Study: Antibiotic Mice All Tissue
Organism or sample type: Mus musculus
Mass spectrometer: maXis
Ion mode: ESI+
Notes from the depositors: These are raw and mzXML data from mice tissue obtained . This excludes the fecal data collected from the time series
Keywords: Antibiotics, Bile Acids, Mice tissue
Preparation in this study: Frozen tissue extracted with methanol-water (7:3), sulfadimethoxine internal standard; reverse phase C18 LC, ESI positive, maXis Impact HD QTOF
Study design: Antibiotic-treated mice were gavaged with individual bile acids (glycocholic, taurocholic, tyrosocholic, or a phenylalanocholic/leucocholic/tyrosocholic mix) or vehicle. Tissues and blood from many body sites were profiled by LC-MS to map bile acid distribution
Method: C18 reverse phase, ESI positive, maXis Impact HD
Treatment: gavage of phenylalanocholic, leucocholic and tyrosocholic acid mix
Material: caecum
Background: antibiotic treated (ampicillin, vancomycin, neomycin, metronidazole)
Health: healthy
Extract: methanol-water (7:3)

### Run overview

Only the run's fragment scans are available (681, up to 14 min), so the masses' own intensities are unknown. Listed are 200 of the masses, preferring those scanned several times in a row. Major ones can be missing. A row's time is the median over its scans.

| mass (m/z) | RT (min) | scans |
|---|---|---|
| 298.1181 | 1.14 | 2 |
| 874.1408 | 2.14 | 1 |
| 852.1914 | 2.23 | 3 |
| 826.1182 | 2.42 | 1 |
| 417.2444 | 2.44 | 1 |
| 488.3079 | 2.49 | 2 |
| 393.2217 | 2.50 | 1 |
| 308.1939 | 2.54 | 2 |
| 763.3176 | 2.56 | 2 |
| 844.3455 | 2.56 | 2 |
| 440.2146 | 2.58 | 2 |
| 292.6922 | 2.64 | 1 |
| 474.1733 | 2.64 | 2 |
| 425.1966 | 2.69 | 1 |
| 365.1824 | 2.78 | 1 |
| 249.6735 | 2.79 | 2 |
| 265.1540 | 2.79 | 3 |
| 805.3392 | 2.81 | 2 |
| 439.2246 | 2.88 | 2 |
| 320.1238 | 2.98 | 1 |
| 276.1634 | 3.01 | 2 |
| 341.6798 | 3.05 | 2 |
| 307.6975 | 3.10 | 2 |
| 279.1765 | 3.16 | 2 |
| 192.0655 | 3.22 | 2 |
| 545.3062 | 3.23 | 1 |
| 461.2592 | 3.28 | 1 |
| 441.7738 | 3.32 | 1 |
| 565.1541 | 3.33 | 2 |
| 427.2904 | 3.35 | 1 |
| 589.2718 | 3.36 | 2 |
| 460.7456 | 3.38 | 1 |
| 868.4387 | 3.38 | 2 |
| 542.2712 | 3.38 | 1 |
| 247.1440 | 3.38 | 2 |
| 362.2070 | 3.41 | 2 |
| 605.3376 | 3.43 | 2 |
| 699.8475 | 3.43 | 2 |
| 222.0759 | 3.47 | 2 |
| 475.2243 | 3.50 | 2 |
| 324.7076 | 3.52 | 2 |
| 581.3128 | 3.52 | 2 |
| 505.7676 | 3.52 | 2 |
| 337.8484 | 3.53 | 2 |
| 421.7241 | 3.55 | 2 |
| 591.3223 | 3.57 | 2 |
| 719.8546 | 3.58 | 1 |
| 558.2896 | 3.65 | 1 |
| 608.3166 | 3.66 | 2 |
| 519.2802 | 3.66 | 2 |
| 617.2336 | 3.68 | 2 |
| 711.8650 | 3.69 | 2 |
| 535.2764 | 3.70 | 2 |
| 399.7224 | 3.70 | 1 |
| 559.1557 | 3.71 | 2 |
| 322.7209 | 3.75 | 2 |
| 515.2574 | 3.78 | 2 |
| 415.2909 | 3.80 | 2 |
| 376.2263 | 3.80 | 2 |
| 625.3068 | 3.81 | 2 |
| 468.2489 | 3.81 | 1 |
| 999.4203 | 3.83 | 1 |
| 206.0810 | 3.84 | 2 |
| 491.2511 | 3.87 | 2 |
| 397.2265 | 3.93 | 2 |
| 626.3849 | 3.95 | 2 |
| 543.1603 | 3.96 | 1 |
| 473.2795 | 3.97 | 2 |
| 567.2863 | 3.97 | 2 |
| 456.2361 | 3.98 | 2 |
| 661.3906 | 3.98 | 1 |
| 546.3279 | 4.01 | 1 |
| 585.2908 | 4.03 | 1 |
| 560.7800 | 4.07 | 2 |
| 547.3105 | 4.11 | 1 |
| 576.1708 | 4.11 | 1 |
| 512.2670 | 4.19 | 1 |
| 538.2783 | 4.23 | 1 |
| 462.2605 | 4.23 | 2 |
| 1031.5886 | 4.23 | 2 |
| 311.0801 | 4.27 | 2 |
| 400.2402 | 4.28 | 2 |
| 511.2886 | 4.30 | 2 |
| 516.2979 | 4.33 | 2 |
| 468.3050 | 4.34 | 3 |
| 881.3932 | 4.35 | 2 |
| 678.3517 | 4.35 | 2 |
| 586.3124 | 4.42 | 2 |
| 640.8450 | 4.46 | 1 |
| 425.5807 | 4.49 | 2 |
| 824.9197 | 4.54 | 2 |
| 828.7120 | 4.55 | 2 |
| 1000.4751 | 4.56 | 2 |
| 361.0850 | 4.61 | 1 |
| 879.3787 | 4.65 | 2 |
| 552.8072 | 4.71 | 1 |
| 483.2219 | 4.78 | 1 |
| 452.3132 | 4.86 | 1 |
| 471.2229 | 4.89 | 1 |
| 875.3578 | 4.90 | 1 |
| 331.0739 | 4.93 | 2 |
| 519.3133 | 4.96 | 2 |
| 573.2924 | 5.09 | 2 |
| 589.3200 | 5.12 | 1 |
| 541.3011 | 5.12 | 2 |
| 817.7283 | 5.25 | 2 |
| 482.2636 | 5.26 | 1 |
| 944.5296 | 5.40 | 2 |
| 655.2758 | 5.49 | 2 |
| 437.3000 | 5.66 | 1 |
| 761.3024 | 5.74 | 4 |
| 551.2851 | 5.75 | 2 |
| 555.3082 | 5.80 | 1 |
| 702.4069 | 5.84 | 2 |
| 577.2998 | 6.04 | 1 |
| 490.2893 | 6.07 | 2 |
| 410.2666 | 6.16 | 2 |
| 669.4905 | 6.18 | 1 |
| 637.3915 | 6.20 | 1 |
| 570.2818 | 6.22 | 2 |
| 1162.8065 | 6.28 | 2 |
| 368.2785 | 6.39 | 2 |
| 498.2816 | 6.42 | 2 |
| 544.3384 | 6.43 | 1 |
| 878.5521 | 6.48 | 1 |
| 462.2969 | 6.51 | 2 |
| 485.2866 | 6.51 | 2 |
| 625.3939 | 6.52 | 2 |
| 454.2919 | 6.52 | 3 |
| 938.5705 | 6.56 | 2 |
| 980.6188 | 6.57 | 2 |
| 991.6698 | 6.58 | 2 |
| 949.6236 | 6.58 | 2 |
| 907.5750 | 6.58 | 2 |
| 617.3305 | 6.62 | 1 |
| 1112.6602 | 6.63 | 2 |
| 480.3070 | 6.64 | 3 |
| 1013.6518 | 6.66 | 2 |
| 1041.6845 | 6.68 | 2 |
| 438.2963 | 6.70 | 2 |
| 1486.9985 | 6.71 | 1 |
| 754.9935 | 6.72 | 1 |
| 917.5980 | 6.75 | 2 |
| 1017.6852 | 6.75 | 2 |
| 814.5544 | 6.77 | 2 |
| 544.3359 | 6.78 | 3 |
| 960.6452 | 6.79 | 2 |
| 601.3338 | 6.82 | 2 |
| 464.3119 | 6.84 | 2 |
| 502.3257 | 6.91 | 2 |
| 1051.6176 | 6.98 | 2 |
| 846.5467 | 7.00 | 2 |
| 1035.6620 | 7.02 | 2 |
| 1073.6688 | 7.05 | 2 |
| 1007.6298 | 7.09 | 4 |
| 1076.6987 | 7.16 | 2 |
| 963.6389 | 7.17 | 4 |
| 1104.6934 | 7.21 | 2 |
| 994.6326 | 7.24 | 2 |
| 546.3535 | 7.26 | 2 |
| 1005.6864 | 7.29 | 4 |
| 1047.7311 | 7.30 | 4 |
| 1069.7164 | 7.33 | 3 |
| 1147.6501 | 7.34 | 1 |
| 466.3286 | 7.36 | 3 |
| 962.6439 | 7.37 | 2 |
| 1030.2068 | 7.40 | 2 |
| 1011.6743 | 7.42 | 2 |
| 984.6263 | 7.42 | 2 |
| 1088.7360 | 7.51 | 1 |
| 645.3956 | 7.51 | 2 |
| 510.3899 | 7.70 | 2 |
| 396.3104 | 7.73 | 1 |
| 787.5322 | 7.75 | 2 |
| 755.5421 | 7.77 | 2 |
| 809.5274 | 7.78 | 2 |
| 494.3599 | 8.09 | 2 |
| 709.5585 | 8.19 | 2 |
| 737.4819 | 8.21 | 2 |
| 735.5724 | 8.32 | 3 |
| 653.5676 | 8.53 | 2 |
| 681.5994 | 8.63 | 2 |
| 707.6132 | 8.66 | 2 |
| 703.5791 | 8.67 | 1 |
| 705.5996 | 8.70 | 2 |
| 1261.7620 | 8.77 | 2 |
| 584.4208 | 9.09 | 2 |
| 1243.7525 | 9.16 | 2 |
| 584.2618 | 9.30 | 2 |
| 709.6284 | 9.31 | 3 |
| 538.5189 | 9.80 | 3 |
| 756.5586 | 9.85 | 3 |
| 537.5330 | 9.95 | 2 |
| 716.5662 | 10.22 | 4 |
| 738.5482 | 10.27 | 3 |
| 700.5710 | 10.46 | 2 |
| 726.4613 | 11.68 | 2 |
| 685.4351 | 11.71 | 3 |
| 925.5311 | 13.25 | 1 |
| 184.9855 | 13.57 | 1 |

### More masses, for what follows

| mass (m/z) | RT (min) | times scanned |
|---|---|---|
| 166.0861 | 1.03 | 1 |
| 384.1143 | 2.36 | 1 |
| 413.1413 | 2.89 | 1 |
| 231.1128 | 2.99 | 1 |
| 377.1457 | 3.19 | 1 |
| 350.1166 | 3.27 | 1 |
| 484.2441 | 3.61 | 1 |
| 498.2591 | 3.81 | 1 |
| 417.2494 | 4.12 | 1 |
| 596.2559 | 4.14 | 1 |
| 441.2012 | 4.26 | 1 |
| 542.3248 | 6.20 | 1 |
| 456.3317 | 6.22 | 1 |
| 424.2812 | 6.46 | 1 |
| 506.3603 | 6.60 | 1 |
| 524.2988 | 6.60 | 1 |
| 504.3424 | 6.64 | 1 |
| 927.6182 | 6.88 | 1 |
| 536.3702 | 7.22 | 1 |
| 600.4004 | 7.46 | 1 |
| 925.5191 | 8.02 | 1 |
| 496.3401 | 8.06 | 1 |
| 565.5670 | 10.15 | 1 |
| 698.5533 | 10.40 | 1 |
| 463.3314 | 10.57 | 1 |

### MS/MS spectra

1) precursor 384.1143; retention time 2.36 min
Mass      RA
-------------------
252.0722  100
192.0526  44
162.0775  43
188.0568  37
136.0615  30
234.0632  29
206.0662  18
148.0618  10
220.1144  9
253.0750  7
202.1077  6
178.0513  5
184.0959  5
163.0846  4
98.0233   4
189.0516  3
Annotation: C14H17N5O8, [M+H]+: S-N6-succinyladenosine or an isomer (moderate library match). O=C(O)CC(Nc1ncnc2c1ncn2C1OC(CO)C(O)C1O)C(=O)O.
Annotated peaks:
- 136.0615: C5H6N5+
- 148.0618: C6H6N5+
- 162.0775: C7H8N5+
- 188.0568: C8H6N5O+
- 192.0526: C9H8N2O3+•
- 234.0632: C11H10N2O4+•
- 252.0722: C9H10N5O4+

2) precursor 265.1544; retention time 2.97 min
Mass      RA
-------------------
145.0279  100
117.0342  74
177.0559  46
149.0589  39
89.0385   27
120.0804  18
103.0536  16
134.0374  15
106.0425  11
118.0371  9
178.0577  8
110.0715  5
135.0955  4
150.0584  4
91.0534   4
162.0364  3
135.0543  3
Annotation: Feruloylputrescine, COc1cc(C=CC(=O)NCCCCN)ccc1O; C14H20N2O3, [M+H]+. No standard was run. Confidence 0.92. Likely class: Cinnamic acids and derivatives.
Structure candidates for C14H20N2O3 [M+H]+, most likely first:
- Feruloylputrescine, COc1cc(C=CC(=O)NCCCCN)ccc1O: 0.92
- other: 0.08
Annotated peaks:
- 89.0385: C7H5+
- 103.0536: C8H7+
- 117.0342: C8H5O+
- 120.0804: C8H10N+
- 145.0279: C9H5O2+
- 149.0589: C9H9O2+

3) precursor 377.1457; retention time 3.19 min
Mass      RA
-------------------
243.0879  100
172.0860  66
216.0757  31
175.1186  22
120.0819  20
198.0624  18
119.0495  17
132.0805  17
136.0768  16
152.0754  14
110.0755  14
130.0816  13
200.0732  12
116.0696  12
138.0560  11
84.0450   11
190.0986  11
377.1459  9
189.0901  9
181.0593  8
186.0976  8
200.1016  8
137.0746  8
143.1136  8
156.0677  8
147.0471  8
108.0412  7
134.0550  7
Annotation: Tentatively Riboflavin, Cc1cc2nc3c(=O)[nH]c(=O)nc-3n(CC(O)C(O)C(O)CO)c2cc1C (C17H20N4O6, [M+H]+). Confidence 0.58. Likely class: Pteridines and derivatives.
Structure candidates for C17H20N4O6 [M+H]+, most likely first:
- Riboflavin, Cc1cc2nc3c(=O)[nH]c(=O)nc-3n(CC(O)C(O)C(O)CO)c2cc1C: 0.58
- Cc1ccc2c(nc3c(=O)[nH]c(=O)nc-3n2CC(O)C(O)C(O)CO)c1C: 0.17
- other: 0.25
Annotated peaks:
- 84.0450: C4H6NO+
- 116.0696: C5H10NO2+
- 119.0495: C8H7O+
- 132.0805: C9H10N+
- 134.0550: C3H8N3O3+
- 172.0860: C10H10N3+
- 175.1186: C6H15N4O2+
- 189.0901: C12H13O2+
- 190.0986: C12H14O2+•
- 198.0624: C8H10N2O4+•
- 200.1016: C8H14N3O3+
- 216.0757: C11H10N3O2+
- 243.0879: C12H11N4O2+
- 377.1459: C17H21N4O6+ (precursor)

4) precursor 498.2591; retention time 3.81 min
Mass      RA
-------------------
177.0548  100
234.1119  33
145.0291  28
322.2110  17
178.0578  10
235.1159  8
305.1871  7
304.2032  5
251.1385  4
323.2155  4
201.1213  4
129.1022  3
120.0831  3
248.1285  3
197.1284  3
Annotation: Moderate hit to Di-feruloyl-spermidine, COc1cc(C=CC(=O)NCCCCNCCCNC(=O)C=Cc2ccc(O)c(OC)c2)ccc1O; C27H35N3O6 as [M+H]+. The formula is firmer than the structure.
Annotated peaks:
- 145.0291: C9H5O2+
- 177.0548: C10H9O3+
- 234.1119: C13H16NO3+
- 305.1871: C17H25N2O3+
- 322.2110: C17H28N3O3+

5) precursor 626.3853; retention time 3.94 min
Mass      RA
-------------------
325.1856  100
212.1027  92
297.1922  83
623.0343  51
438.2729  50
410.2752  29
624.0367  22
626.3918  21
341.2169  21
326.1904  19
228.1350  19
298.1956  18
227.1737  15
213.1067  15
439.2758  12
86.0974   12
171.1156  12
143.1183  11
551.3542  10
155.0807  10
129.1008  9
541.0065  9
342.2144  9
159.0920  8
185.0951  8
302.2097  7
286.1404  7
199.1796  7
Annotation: Tentatively CCC(C)C(NC(=O)CNC(=O)C(CC(C)C)NC(=O)C1CCCN1)C(=O)NC(C(=O)NCC(=O)NCC(=O)O)C(C)CC or a related isomer (C29H51N7O8, [M+H]+). Confidence 0.51. Likely class: Polypeptides.
Annotated peaks:
- 143.1183: C7H15N2O+
- 155.0807: C7H11N2O2+
- 159.0920: C10H11N2+
- 171.1156: C13H15+
- 185.0951: C13H13O+
- 199.1796: C11H23N2O+
- 212.1027: C9H14N3O3+
- 297.1922: C14H25N4O3+
- 551.3542: C27H47N6O6+ (loss of C2H5NO2)
- 626.3918: C29H52N7O8+ (precursor)

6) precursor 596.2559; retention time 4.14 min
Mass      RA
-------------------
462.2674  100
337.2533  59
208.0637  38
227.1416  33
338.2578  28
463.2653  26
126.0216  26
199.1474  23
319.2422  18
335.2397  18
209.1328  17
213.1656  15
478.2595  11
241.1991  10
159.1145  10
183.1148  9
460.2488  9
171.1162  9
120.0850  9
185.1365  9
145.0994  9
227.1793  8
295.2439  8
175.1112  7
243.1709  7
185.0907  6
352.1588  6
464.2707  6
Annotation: Tentatively 3-Sulfocholyltaurine, CC(CCC(=O)NCCS(=O)(=O)O)C1CCC2C3C(O)CC4CC(OS(=O)(=O)O)CCC4(C)C3CC(O)C12C or a related isomer (C26H45NO10S2, [M+H]+). Confidence 0.52. Likely class: Steroids and steroid derivatives.
Structure candidates for C26H45NO10S2 [M+H]+, most likely first:
- 3-Sulfocholyltaurine, CC(CCC(=O)NCCS(=O)(=O)O)C1CCC2C3C(O)CC4CC(OS(=O)(=O)O)CCC4(C)C3CC(O)C12C: 0.40
- CC(CCC(=O)NCCS(=O)(=O)O)C1CCC2C3C(OS(=O)(=O)O)CC4CC(O)CCC4(C)C3CC(O)C12C: 0.13
- CC(CCC(=O)NCCS(=O)(=O)O)C1CCC2C3C(OS(=O)(=O)O)C(O)C4CC(O)CCC4(C)C3CCC12C: 0.06
- other: 0.41
Annotated peaks:
- 126.0216: C2H8NO3S+
- 171.1162: C13H15+
- 175.1112: C12H15O+
- 185.1365: C11H21S+
- 199.1474: C15H19+
- 208.0637: C7H14NO4S+
- 209.1328: C16H17+
- 213.1656: C13H25S+
- 227.1416: C16H19O+
- 227.1793: C17H23+
- 241.1991: C15H29S+
- 295.2439: C19H35S+
- 319.2422: C24H31+
- 335.2397: C21H35OS+
- 337.2533: C24H33O+

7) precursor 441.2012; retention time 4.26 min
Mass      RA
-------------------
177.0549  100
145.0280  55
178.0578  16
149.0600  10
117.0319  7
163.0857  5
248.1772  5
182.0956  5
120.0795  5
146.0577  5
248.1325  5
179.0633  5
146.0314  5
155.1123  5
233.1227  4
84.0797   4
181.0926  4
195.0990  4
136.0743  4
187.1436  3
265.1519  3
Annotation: Likely Diferuloyl putrescine, COc1cc(C=CC(=O)NCCCCNC(=O)C=Cc2ccc(O)c(OC)c2)ccc1O (C24H28N2O6, [M+H]+). Confidence 0.80. Likely class: Cinnamic acids and derivatives.
Structure candidates for C24H28N2O6 [M+H]+, most likely first:
- Diferuloyl putrescine, COc1cc(C=CC(=O)NCCCCNC(=O)C=Cc2ccc(O)c(OC)c2)ccc1O: 0.80
- other: 0.20
Annotated peaks:
- 84.0797: C5H10N+
- 145.0280: C9H5O2+
- 149.0600: C9H9O2+
- 163.0857: C9H11N2O+
- 177.0549: C10H9O3+ feruloyl acylium
- 182.0956: C13H12N+

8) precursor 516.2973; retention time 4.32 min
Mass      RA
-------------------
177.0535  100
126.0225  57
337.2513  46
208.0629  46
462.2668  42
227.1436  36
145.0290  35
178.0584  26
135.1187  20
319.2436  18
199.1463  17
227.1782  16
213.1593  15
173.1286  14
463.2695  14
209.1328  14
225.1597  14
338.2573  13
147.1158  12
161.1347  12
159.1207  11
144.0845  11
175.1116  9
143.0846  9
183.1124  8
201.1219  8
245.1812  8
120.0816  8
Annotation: [M+H]+ of C26H45NO7S; probably taurohyocholic acid, CC(CCC(=O)NCCS(=O)(=O)O)C1CCC2C3C(O)C(O)C4CC(O)CCC4(C)C3CCC12C or a near isomer. Confidence 0.77. Likely class: Steroids and steroid derivatives.
Structure candidates for C26H45NO7S [M+H]+, most likely first:
- taurohyocholic acid, CC(CCC(=O)NCCS(=O)(=O)O)C1CCC2C3C(O)C(O)C4CC(O)CCC4(C)C3CCC12C: 0.35
- CC(CCC(=O)NCCS(=O)(=O)O)C1CCC2C3(O)CCC4CC(O)CCC4(C)C3CC(O)C12C: 0.15
- other: 0.50
Annotated peaks:
- 120.0816: C8H10N+
- 126.0225: C2H8NO3S+
- 143.0846: C11H11+
- 144.0845: C7H14NS+
- 145.0290: C9H5O2+
- 147.1158: C11H15+
- 159.1207: C9H19S+
- 161.1347: C9H21S+
- 175.1116: C12H15O+
- 177.0535: C10H9O3+
- 208.0629: C7H14NO4S+
- 209.1328: C16H17+
- 227.1436: C16H19O+
- 227.1782: C17H23+
- 319.2436: C21H35S+
- 337.2513: C24H33O+
- 462.2668: C26H40NO4S+ (loss of 3 H2O)

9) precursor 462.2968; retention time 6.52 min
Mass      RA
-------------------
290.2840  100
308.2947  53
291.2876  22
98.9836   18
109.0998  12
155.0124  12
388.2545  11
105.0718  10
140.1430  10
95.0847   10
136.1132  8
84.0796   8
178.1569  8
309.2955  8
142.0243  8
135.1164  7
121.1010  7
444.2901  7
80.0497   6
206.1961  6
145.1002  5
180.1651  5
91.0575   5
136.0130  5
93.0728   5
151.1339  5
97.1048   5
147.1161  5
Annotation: Likely the lipid LPE O-18:3 (C23H44NO6P, [M+H]+). Confidence 0.84.
Annotated peaks:
- 80.0497: C5H6N+
- 95.0847: C7H11+
- 98.9836: H4O4P+
- 121.1010: C9H13+
- 135.1164: C10H15+
- 140.1430: C9H18N+
- 145.1002: C11H13+
- 147.1161: C11H15+
- 290.2840: C20H36N+
- 308.2947: C20H38NO+

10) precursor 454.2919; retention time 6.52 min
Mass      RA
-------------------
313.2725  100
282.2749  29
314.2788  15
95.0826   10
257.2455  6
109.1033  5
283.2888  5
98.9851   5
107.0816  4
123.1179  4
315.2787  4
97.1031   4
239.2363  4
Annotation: LPE 16:0, C21H44NO7P, [M+H]+; lysophosphatidylethanolamine by its class-specific fragments.
Annotated peaks:
- 313.2725: C19H37O3+

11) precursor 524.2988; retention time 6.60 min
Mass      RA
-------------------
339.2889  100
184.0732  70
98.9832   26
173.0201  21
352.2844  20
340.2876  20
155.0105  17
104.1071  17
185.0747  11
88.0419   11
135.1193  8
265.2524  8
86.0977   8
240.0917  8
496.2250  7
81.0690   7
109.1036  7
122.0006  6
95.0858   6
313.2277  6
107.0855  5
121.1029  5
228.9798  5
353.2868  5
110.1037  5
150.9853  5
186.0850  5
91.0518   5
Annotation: Lipid LPS 18:1 (C24H46NO9P, [M+H]+); chains and positions are not fixed. Confidence 0.94.
Annotated peaks:
- 81.0690: C6H9+
- 95.0858: C7H11+
- 98.9832: H4O4P+
- 104.1071: C5H14NO+
- 107.0855: C8H11+
- 122.0006: C2H5NO3P+
- 155.0105: C3H8O5P+
- 173.0201: C3H10O6P+
- 184.0732: C5H15NO4P+
- 265.2524: C18H33O+
- 339.2889: C21H39O3+
- 352.2844: C21H38NO3+

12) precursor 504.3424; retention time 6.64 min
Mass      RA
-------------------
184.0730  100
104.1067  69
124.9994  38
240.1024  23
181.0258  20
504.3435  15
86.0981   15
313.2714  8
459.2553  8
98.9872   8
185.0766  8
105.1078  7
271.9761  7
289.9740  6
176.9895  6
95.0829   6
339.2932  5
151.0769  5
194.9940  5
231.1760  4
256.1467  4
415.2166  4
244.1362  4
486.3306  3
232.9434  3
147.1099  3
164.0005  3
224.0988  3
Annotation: A weak lead: LPC O-18:3, C26H50NO6P, [M+H]+. Confidence 0.53.
Annotated peaks:
- 104.1067: C5H14NO+
- 124.9994: C2H6O4P+
- 181.0258: C5H10O5P+
- 184.0730: C5H15NO4P+
- 504.3435: C26H51NO6P+ (precursor)

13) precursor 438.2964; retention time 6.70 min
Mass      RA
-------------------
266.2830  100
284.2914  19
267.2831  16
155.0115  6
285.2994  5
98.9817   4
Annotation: C21H44NO6P, seen as [M+H]+: LPE O-16:1. Double-bond position and branching are not determined. Class: ether lysophosphatidylethanolamine.
Annotated peaks:
- 266.2830: C18H36N+

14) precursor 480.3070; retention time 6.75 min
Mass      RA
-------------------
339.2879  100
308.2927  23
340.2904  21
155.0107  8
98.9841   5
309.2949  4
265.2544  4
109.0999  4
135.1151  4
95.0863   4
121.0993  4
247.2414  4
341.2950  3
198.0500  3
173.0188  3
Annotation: LPE 18:1, C23H46NO7P, [M+H]+; lysophosphatidylethanolamine by its class-specific fragments. The chain is known only by its carbons and double bonds.
Annotated peaks:
- 95.0863: C7H11+
- 98.9841: H4O4P+
- 155.0107: C3H8O5P+
- 308.2927: C20H38NO+
- 339.2879: C21H39O3+

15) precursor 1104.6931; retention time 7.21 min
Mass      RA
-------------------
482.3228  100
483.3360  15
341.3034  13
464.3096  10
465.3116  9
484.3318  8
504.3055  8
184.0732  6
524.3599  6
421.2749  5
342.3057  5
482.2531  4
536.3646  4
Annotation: A weak lead: LPC 20:4, C28H50NO7P, [2M+NH4]+. Another ion of the same compound would help confirm this. Confidence 0.64.
Annotated peaks:
- 184.0732: C5H15NO4P+
- 341.3034: C21H41O3+

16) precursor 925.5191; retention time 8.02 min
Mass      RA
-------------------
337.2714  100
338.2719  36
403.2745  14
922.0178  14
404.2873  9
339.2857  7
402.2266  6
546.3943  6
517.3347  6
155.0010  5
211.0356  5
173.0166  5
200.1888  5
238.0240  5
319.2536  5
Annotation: Tentatively CCCCCC=CCC=CCCCCCCCC(=O)OCC(O)COP(=O)(O)OCC(O)COP(=O)(O)OCC(O)COC(=O)CCCCCCCC=CCC=CCCCCC or a related isomer (C45H82O15P2, [M+H]+). This scan alone may not settle the call. Confidence 0.68.
Structure candidates for C45H82O15P2 [M+H]+, most likely first:
- CCCCCC=CCC=CCCCCCCCC(=O)OCC(O)COP(=O)(O)OCC(O)COP(=O)(O)OCC(O)COC(=O)CCCCCCCC=CCC=CCCCCC: 0.19
- DLCL 36:4, CCCCCC=CC=CCCCCCCCCC(=O)OCC(O)COP(=O)(O)OCC(O)COP(=O)(O)OCC(O)COC(=O)CCCCCCCCC=CC=CCCCCC: 0.05
- CCC=CC=CC=CCCCCCCCCCC(=O)OCC(O)COP(=O)(O)OCC(O)COP(=O)(O)OCC(O)COC(=O)CCCCCCCCCC=CCCCCCC: 0.04
- CCC=CCC=CCC=CCCCCCCCC(=O)OCC(O)COP(=O)(O)OCC(O)COP(=O)(O)OCC(O)COC(=O)CCCCCCCCCC=CCCCCCC: 0.03
- CCC=CCC=CCC=CCCCCCCCC(=O)OCC(O)COP(=O)(O)OCC(O)COP(=O)(O)OCC(O)COC(=O)CCCCCCCC=CCCCCCCCC: 0.03
- other: 0.66
Annotated peaks:
- 155.0010: C3H9O3P2+
- 211.0356: C6H12O6P+
- 337.2714: C21H37O3+
- 517.3347: C27H49O9+

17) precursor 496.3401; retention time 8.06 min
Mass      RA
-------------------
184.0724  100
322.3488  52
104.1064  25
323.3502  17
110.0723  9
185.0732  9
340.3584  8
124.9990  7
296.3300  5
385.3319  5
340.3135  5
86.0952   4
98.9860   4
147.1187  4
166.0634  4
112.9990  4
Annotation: Level 3: LPC 16:0 | C24H50NO7P | [M+H]+. Branching and the place of the chain on the backbone are not determined.
Annotated peaks:
- 104.1064: C5H14NO+
- 112.9990: CH6O4P+
- 124.9990: C2H6O4P+
- 166.0634: C5H13NO3P+
- 184.0724: C5H15NO4P+
- 296.3300: C20H42N+
- 340.3584: C22H46NO+
- 385.3319: C23H45O4+

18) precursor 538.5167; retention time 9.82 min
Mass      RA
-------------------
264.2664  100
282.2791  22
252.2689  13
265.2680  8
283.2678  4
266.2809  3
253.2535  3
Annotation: Lipid: Cer 18:1;O2/16:0 (C34H67NO3, [M+H]+). Double-bond positions are not determined.
Annotated peaks:
- 252.2689: C17H34N+
- 282.2791: C18H36NO+

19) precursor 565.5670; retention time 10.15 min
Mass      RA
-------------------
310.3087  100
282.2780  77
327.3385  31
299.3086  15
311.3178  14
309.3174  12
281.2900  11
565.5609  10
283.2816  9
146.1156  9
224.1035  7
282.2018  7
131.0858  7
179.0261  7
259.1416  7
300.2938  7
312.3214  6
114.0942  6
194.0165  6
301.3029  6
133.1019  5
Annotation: [M+H]+ of C36H72N2O2; probably N-[2-(hexadecanoylamino)ethyl]octadecanamide, CCCCCCCCCCCCCCCCCC(=O)NCCNC(=O)CCCCCCCCCCCCCCC or a near isomer. Confidence 0.71. Likely class: Fatty Acyls. This scan alone may not settle the call.
Annotated peaks:
- 131.0858: C10H11+
- 133.1019: C10H13+
- 282.2780: C18H36NO+
- 310.3087: C20H40NO+
- 565.5609: C36H73N2O2+ (precursor)

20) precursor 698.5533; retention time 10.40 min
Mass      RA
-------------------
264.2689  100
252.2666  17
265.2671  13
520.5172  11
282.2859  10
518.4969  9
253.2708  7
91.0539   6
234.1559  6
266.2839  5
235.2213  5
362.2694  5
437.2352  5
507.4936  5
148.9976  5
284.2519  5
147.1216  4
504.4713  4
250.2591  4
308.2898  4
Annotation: Lipid: HexCer 18:1;O2/16:1 (C40H75NO8, [M+H]+). Double-bond positions are not determined.
Annotated peaks:
- 91.0539: C7H7+
- 264.2689: C18H34N+
- 266.2839: C18H36N+
- 362.2694: C22H36NO3+
- 507.4936: C37H63+

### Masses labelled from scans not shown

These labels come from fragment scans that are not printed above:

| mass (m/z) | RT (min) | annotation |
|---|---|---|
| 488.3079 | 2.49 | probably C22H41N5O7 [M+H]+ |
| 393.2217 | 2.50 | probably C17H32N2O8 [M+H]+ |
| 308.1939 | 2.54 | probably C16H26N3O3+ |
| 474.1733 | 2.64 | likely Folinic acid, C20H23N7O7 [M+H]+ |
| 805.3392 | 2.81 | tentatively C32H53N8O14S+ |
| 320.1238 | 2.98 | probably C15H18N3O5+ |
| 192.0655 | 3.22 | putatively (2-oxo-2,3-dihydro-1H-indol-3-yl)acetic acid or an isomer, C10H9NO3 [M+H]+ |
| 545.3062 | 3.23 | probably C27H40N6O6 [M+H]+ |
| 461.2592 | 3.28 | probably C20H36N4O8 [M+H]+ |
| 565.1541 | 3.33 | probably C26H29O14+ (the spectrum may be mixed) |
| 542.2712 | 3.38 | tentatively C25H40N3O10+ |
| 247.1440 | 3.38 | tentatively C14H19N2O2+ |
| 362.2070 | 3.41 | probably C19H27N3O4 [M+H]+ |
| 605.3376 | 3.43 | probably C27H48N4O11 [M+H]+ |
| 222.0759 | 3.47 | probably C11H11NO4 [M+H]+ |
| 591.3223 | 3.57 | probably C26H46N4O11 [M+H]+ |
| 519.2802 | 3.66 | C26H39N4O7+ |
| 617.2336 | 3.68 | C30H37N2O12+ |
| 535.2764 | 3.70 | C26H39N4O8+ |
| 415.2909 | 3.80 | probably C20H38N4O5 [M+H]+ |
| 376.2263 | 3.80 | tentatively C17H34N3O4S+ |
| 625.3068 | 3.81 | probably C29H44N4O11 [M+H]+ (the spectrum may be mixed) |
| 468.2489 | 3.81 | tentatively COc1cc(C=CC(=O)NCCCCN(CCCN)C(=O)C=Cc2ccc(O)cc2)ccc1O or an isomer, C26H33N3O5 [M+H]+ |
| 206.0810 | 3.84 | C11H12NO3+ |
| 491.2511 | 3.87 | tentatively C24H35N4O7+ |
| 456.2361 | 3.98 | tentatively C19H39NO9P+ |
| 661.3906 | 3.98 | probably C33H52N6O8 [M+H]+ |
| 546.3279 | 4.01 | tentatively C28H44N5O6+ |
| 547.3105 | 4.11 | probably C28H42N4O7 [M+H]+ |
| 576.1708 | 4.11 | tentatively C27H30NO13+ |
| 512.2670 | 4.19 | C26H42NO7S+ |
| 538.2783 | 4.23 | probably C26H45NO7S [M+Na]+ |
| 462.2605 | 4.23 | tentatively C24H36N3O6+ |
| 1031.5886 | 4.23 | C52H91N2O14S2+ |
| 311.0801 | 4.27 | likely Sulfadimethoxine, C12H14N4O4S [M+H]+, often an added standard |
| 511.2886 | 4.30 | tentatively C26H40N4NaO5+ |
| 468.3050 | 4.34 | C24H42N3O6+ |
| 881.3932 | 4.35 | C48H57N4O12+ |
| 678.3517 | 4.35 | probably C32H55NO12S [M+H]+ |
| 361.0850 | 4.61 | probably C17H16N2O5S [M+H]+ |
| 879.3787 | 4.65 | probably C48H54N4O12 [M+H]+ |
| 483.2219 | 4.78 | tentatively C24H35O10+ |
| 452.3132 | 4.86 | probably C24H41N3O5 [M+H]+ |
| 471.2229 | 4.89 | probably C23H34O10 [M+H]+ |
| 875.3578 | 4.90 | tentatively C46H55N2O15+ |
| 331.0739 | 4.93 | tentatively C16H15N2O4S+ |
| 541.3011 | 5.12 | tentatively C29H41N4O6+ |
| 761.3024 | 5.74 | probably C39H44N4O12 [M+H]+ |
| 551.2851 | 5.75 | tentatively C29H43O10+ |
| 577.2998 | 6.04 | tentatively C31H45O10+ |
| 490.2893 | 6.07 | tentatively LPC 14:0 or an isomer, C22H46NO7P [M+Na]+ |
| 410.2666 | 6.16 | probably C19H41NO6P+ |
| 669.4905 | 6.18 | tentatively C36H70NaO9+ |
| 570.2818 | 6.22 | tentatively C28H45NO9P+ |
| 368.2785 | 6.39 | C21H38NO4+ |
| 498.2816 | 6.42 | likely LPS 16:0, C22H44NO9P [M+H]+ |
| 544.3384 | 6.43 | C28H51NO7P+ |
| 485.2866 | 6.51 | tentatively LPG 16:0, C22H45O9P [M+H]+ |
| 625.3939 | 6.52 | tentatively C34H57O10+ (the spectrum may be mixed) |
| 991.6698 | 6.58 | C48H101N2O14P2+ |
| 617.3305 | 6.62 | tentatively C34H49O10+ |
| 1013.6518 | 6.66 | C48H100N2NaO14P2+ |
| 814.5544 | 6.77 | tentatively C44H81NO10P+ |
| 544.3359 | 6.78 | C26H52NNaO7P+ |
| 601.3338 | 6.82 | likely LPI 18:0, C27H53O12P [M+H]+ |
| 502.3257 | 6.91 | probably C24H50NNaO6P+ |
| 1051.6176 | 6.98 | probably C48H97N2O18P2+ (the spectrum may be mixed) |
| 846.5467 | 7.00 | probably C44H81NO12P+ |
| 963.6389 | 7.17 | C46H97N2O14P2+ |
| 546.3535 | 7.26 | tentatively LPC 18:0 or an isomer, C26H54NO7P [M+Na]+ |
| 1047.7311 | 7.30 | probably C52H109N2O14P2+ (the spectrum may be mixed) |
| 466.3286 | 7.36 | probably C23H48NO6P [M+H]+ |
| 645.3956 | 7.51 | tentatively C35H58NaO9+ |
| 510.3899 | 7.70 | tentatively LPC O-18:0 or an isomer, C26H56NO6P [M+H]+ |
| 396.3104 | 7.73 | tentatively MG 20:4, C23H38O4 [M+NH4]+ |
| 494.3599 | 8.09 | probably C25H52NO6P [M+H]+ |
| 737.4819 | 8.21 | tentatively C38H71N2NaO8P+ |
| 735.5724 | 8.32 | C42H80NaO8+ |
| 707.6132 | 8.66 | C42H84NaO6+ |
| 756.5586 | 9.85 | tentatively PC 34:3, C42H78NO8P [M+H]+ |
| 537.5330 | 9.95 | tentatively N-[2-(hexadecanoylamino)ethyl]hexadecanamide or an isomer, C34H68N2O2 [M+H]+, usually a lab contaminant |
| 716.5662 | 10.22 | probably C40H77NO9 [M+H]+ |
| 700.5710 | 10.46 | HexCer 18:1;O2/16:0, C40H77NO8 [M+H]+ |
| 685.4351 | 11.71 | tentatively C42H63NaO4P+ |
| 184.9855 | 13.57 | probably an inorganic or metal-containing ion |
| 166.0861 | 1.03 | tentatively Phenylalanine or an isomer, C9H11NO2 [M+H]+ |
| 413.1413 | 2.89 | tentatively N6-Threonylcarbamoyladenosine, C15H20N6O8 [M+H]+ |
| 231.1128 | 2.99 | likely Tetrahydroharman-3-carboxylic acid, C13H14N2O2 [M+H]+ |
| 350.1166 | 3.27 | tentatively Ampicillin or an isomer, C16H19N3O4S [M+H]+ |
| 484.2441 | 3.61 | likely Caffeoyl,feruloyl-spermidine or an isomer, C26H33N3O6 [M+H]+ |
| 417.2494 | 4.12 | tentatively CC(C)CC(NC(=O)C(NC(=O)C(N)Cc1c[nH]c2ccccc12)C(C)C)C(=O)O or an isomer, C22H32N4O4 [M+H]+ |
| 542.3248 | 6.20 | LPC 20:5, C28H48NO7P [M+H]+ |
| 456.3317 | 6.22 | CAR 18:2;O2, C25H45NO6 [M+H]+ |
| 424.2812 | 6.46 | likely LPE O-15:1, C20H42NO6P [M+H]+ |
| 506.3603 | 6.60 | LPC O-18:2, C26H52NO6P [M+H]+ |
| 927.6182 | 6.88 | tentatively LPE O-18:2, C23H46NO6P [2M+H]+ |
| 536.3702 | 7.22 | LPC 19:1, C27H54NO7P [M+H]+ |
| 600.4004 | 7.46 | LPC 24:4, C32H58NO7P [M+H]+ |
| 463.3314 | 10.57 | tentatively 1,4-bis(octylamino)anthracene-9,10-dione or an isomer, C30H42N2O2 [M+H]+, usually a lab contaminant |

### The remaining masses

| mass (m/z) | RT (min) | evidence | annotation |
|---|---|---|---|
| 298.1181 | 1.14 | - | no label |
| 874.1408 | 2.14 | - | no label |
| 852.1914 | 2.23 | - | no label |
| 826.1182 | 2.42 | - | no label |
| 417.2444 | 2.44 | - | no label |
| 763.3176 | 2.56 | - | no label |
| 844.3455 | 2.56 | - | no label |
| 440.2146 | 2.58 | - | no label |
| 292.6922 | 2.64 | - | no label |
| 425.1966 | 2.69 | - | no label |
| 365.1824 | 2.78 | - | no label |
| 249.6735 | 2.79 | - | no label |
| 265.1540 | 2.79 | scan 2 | Feruloylputrescine, C14H20N2O3 [M+H]+ |
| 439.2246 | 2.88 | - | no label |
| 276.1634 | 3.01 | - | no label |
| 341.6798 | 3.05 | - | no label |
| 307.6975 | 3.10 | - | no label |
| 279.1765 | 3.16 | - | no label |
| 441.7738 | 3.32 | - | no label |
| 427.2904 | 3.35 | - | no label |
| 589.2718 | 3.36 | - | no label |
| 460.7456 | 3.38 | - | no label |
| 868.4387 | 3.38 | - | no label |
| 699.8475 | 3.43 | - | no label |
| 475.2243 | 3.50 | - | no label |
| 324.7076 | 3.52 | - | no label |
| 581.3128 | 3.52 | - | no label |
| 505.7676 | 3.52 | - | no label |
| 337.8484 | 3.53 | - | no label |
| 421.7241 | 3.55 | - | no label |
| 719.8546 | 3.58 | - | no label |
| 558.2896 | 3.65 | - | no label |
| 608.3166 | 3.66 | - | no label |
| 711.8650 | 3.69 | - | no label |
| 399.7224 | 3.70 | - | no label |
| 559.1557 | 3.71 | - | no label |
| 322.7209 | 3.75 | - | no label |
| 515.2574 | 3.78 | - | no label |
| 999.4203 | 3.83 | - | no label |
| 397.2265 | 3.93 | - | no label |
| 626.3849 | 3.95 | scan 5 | tentatively CCC(C)C(NC(=O)CNC(=O)C(CC(C)C)NC(=O)C1CCCN1)C(=O)NC(C(=O)NCC(=O)NCC(=O)O)C(C)CC or an isomer, C29H51N7O8 [M+H]+ |
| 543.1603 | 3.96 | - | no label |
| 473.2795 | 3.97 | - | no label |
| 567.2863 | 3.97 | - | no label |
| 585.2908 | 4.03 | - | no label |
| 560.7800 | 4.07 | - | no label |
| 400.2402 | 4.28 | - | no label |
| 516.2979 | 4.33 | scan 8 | likely taurohyocholic acid or an isomer, C26H45NO7S [M+H]+ |
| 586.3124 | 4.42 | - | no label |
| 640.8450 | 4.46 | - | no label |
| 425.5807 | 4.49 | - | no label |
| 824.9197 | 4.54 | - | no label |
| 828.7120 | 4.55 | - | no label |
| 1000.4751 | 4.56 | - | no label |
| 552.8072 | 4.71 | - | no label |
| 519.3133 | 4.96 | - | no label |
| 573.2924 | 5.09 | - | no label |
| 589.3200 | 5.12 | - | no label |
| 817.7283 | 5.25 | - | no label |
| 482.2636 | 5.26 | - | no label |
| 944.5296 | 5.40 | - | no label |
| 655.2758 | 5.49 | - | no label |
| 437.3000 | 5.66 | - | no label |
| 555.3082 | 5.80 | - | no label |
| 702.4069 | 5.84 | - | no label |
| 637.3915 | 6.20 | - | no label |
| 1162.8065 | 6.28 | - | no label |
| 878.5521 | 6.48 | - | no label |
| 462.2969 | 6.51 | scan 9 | likely LPE O-18:3, C23H44NO6P [M+H]+ |
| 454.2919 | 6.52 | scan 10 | LPE 16:0, C21H44NO7P [M+H]+ |
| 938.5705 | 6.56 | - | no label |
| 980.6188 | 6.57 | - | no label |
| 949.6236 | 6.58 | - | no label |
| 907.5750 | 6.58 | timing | probably [2M+H]+ of the molecule that gives 454.2919 (LPE 16:0) |
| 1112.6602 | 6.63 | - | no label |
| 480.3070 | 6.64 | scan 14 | LPE 18:1, C23H46NO7P [M+H]+ |
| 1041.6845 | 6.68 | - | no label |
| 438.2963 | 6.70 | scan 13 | putatively LPE O-16:1, C21H44NO6P [M+H]+ |
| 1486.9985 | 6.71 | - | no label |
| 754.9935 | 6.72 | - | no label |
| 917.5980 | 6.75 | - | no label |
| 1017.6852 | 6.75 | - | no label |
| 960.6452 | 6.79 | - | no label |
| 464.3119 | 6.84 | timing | probably [M+H]+ of the molecule that gives 927.6182 (tentatively LPE O-18:2) |
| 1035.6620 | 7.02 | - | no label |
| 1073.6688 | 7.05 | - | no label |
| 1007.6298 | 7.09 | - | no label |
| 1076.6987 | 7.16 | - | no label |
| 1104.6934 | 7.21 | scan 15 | tentatively LPC 20:4, C28H50NO7P [2M+NH4]+ |
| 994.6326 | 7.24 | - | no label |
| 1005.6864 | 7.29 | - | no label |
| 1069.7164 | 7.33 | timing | probably [2M+Na]+ of the molecule that gives 546.3535 (tentatively LPC 18:0 or an isomer) |
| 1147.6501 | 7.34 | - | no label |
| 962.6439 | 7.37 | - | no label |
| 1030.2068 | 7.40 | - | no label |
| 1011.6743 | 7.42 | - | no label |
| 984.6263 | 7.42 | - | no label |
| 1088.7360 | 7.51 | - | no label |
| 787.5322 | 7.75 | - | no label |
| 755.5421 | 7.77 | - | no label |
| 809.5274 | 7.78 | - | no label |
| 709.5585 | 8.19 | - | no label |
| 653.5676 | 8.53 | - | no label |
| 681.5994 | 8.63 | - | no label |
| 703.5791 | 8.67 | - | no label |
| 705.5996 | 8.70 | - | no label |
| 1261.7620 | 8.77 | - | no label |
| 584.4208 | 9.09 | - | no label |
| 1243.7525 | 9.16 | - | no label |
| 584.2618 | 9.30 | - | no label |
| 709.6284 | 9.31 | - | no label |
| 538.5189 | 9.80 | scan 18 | Cer 18:1;O2/16:0, C34H67NO3 [M+H]+ |
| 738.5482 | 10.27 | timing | probably [M+Na]+ of the molecule that gives 716.5662 (C40H77NO9) |
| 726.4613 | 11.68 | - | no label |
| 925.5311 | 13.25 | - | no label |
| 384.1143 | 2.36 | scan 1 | tentatively S-N6-succinyladenosine or an isomer, C14H17N5O8 [M+H]+ |
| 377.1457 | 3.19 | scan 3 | tentatively Riboflavin, C17H20N4O6 [M+H]+ |
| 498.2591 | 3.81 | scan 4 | tentatively Di-feruloyl-spermidine or an isomer, C27H35N3O6 [M+H]+ |
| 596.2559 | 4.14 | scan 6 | tentatively 3-Sulfocholyltaurine or an isomer, C26H45NO10S2 [M+H]+ |
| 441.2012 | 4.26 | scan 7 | likely Diferuloyl putrescine, C24H28N2O6 [M+H]+ |
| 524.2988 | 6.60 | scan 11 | LPS 18:1, C24H46NO9P [M+H]+ |
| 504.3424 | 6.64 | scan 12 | tentatively LPC O-18:3, C26H50NO6P [M+H]+ |
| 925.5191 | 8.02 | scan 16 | tentatively CCCCCC=CCC=CCCCCCCCC(=O)OCC(O)COP(=O)(O)OCC(O)COP(=O)(O)OCC(O)COC(=O)CCCCCCCC=CCC=CCCCCC or an isomer, C45H82O15P2 [M+H]+ |
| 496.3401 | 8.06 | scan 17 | LPC 16:0, C24H50NO7P [M+H]+ |
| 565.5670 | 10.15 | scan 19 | likely N-[2-(hexadecanoylamino)ethyl]octadecanamide or an isomer, C36H72N2O2 [M+H]+, usually a lab contaminant |
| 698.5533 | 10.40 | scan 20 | HexCer 18:1;O2/16:1, C40H75NO8 [M+H]+ |

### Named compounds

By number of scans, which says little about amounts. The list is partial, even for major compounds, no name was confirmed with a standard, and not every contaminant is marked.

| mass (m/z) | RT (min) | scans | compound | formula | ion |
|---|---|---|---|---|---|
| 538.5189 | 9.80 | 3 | Cer 18:1;O2/16:0 | C34H67NO3 | [M+H]+ |
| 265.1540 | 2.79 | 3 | Feruloylputrescine | C14H20N2O3 | [M+H]+ |
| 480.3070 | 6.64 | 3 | LPE 18:1 | C23H46NO7P | [M+H]+ |
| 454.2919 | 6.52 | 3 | LPE 16:0 | C21H44NO7P | [M+H]+ |
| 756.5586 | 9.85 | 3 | tentatively PC 34:3 | C42H78NO8P | [M+H]+ |
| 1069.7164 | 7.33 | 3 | tentatively LPC 18:0 or an isomer | C26H54NO7P | probably [2M+Na]+ |
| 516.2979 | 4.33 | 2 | likely taurohyocholic acid or an isomer | C26H45NO7S | [M+H]+ |
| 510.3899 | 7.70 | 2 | tentatively LPC O-18:0 or an isomer | C26H56NO6P | [M+H]+ |
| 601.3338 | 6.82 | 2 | likely LPI 18:0 | C27H53O12P | [M+H]+ |
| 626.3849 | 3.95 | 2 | tentatively CCC(C)C(NC(=O)CNC(=O)C(CC(C)C)NC(=O)C1CCCN1)C(=O)NC(C(=O)NCC(=O)NCC(=O)O)C(C)CC or an isomer | C29H51N7O8 | [M+H]+ |
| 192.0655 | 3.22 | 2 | putatively (2-oxo-2,3-dihydro-1H-indol-3-yl)acetic acid or an isomer | C10H9NO3 | [M+H]+ |
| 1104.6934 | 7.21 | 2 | tentatively LPC 20:4 | C28H50NO7P | [2M+NH4]+ |
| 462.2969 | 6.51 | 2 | likely LPE O-18:3 | C23H44NO6P | [M+H]+ |
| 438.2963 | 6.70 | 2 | putatively LPE O-16:1 | C21H44NO6P | [M+H]+ |
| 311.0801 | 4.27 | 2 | likely Sulfadimethoxine, often an added standard | C12H14N4O4S | [M+H]+ |
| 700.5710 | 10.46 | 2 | HexCer 18:1;O2/16:0 | C40H77NO8 | [M+H]+ |
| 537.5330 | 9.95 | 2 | tentatively N-[2-(hexadecanoylamino)ethyl]hexadecanamide or an isomer, usually a lab contaminant | C34H68N2O2 | [M+H]+ |
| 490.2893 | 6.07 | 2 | tentatively LPC 14:0 or an isomer | C22H46NO7P | [M+Na]+ |
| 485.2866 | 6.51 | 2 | tentatively LPG 16:0 | C22H45O9P | [M+H]+ |
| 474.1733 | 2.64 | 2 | likely Folinic acid | C20H23N7O7 | [M+H]+ |
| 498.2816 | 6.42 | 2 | likely LPS 16:0 | C22H44NO9P | [M+H]+ |
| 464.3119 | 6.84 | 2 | tentatively LPE O-18:2 | C23H46NO6P | probably [M+H]+ |
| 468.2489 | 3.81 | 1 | tentatively COc1cc(C=CC(=O)NCCCCN(CCCN)C(=O)C=Cc2ccc(O)cc2)ccc1O or an isomer | C26H33N3O5 | [M+H]+ |
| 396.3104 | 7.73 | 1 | tentatively MG 20:4 | C23H38O4 | [M+NH4]+ |
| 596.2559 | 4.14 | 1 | tentatively 3-Sulfocholyltaurine or an isomer | C26H45NO10S2 | [M+H]+ |
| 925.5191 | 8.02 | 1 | tentatively CCCCCC=CCC=CCCCCCCCC(=O)OCC(O)COP(=O)(O)OCC(O)COP(=O)(O)OCC(O)COC(=O)CCCCCCCC=CCC=CCCCCC or an isomer | C45H82O15P2 | [M+H]+ |
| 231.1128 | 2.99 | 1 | likely Tetrahydroharman-3-carboxylic acid | C13H14N2O2 | [M+H]+ |
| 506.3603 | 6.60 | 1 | LPC O-18:2 | C26H52NO6P | [M+H]+ |
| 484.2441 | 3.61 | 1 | likely Caffeoyl,feruloyl-spermidine or an isomer | C26H33N3O6 | [M+H]+ |
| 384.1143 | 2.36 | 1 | tentatively S-N6-succinyladenosine or an isomer | C14H17N5O8 | [M+H]+ |
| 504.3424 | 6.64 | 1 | tentatively LPC O-18:3 | C26H50NO6P | [M+H]+ |
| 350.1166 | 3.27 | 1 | tentatively Ampicillin or an isomer | C16H19N3O4S | [M+H]+ |
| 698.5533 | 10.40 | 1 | HexCer 18:1;O2/16:1 | C40H75NO8 | [M+H]+ |
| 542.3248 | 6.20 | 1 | LPC 20:5 | C28H48NO7P | [M+H]+ |
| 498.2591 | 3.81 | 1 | tentatively Di-feruloyl-spermidine or an isomer | C27H35N3O6 | [M+H]+ |
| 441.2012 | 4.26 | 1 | likely Diferuloyl putrescine | C24H28N2O6 | [M+H]+ |
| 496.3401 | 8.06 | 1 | LPC 16:0 | C24H50NO7P | [M+H]+ |
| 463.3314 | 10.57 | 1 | tentatively 1,4-bis(octylamino)anthracene-9,10-dione or an isomer, usually a lab contaminant | C30H42N2O2 | [M+H]+ |
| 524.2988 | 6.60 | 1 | LPS 18:1 | C24H46NO9P | [M+H]+ |
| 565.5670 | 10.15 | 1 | likely N-[2-(hexadecanoylamino)ethyl]octadecanamide or an isomer, usually a lab contaminant | C36H72N2O2 | [M+H]+ |
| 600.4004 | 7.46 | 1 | LPC 24:4 | C32H58NO7P | [M+H]+ |
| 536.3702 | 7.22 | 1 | LPC 19:1 | C27H54NO7P | [M+H]+ |
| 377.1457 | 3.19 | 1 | tentatively Riboflavin | C17H20N4O6 | [M+H]+ |
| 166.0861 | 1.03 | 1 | tentatively Phenylalanine or an isomer | C9H11NO2 | [M+H]+ |
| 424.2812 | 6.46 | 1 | likely LPE O-15:1 | C20H42NO6P | [M+H]+ |
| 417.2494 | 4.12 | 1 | tentatively CC(C)CC(NC(=O)C(NC(=O)C(N)Cc1c[nH]c2ccccc12)C(C)C)C(=O)O or an isomer | C22H32N4O4 | [M+H]+ |
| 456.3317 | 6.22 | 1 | CAR 18:2;O2 | C25H45NO6 | [M+H]+ |
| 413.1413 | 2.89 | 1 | tentatively N6-Threonylcarbamoyladenosine | C15H20N6O8 | [M+H]+ |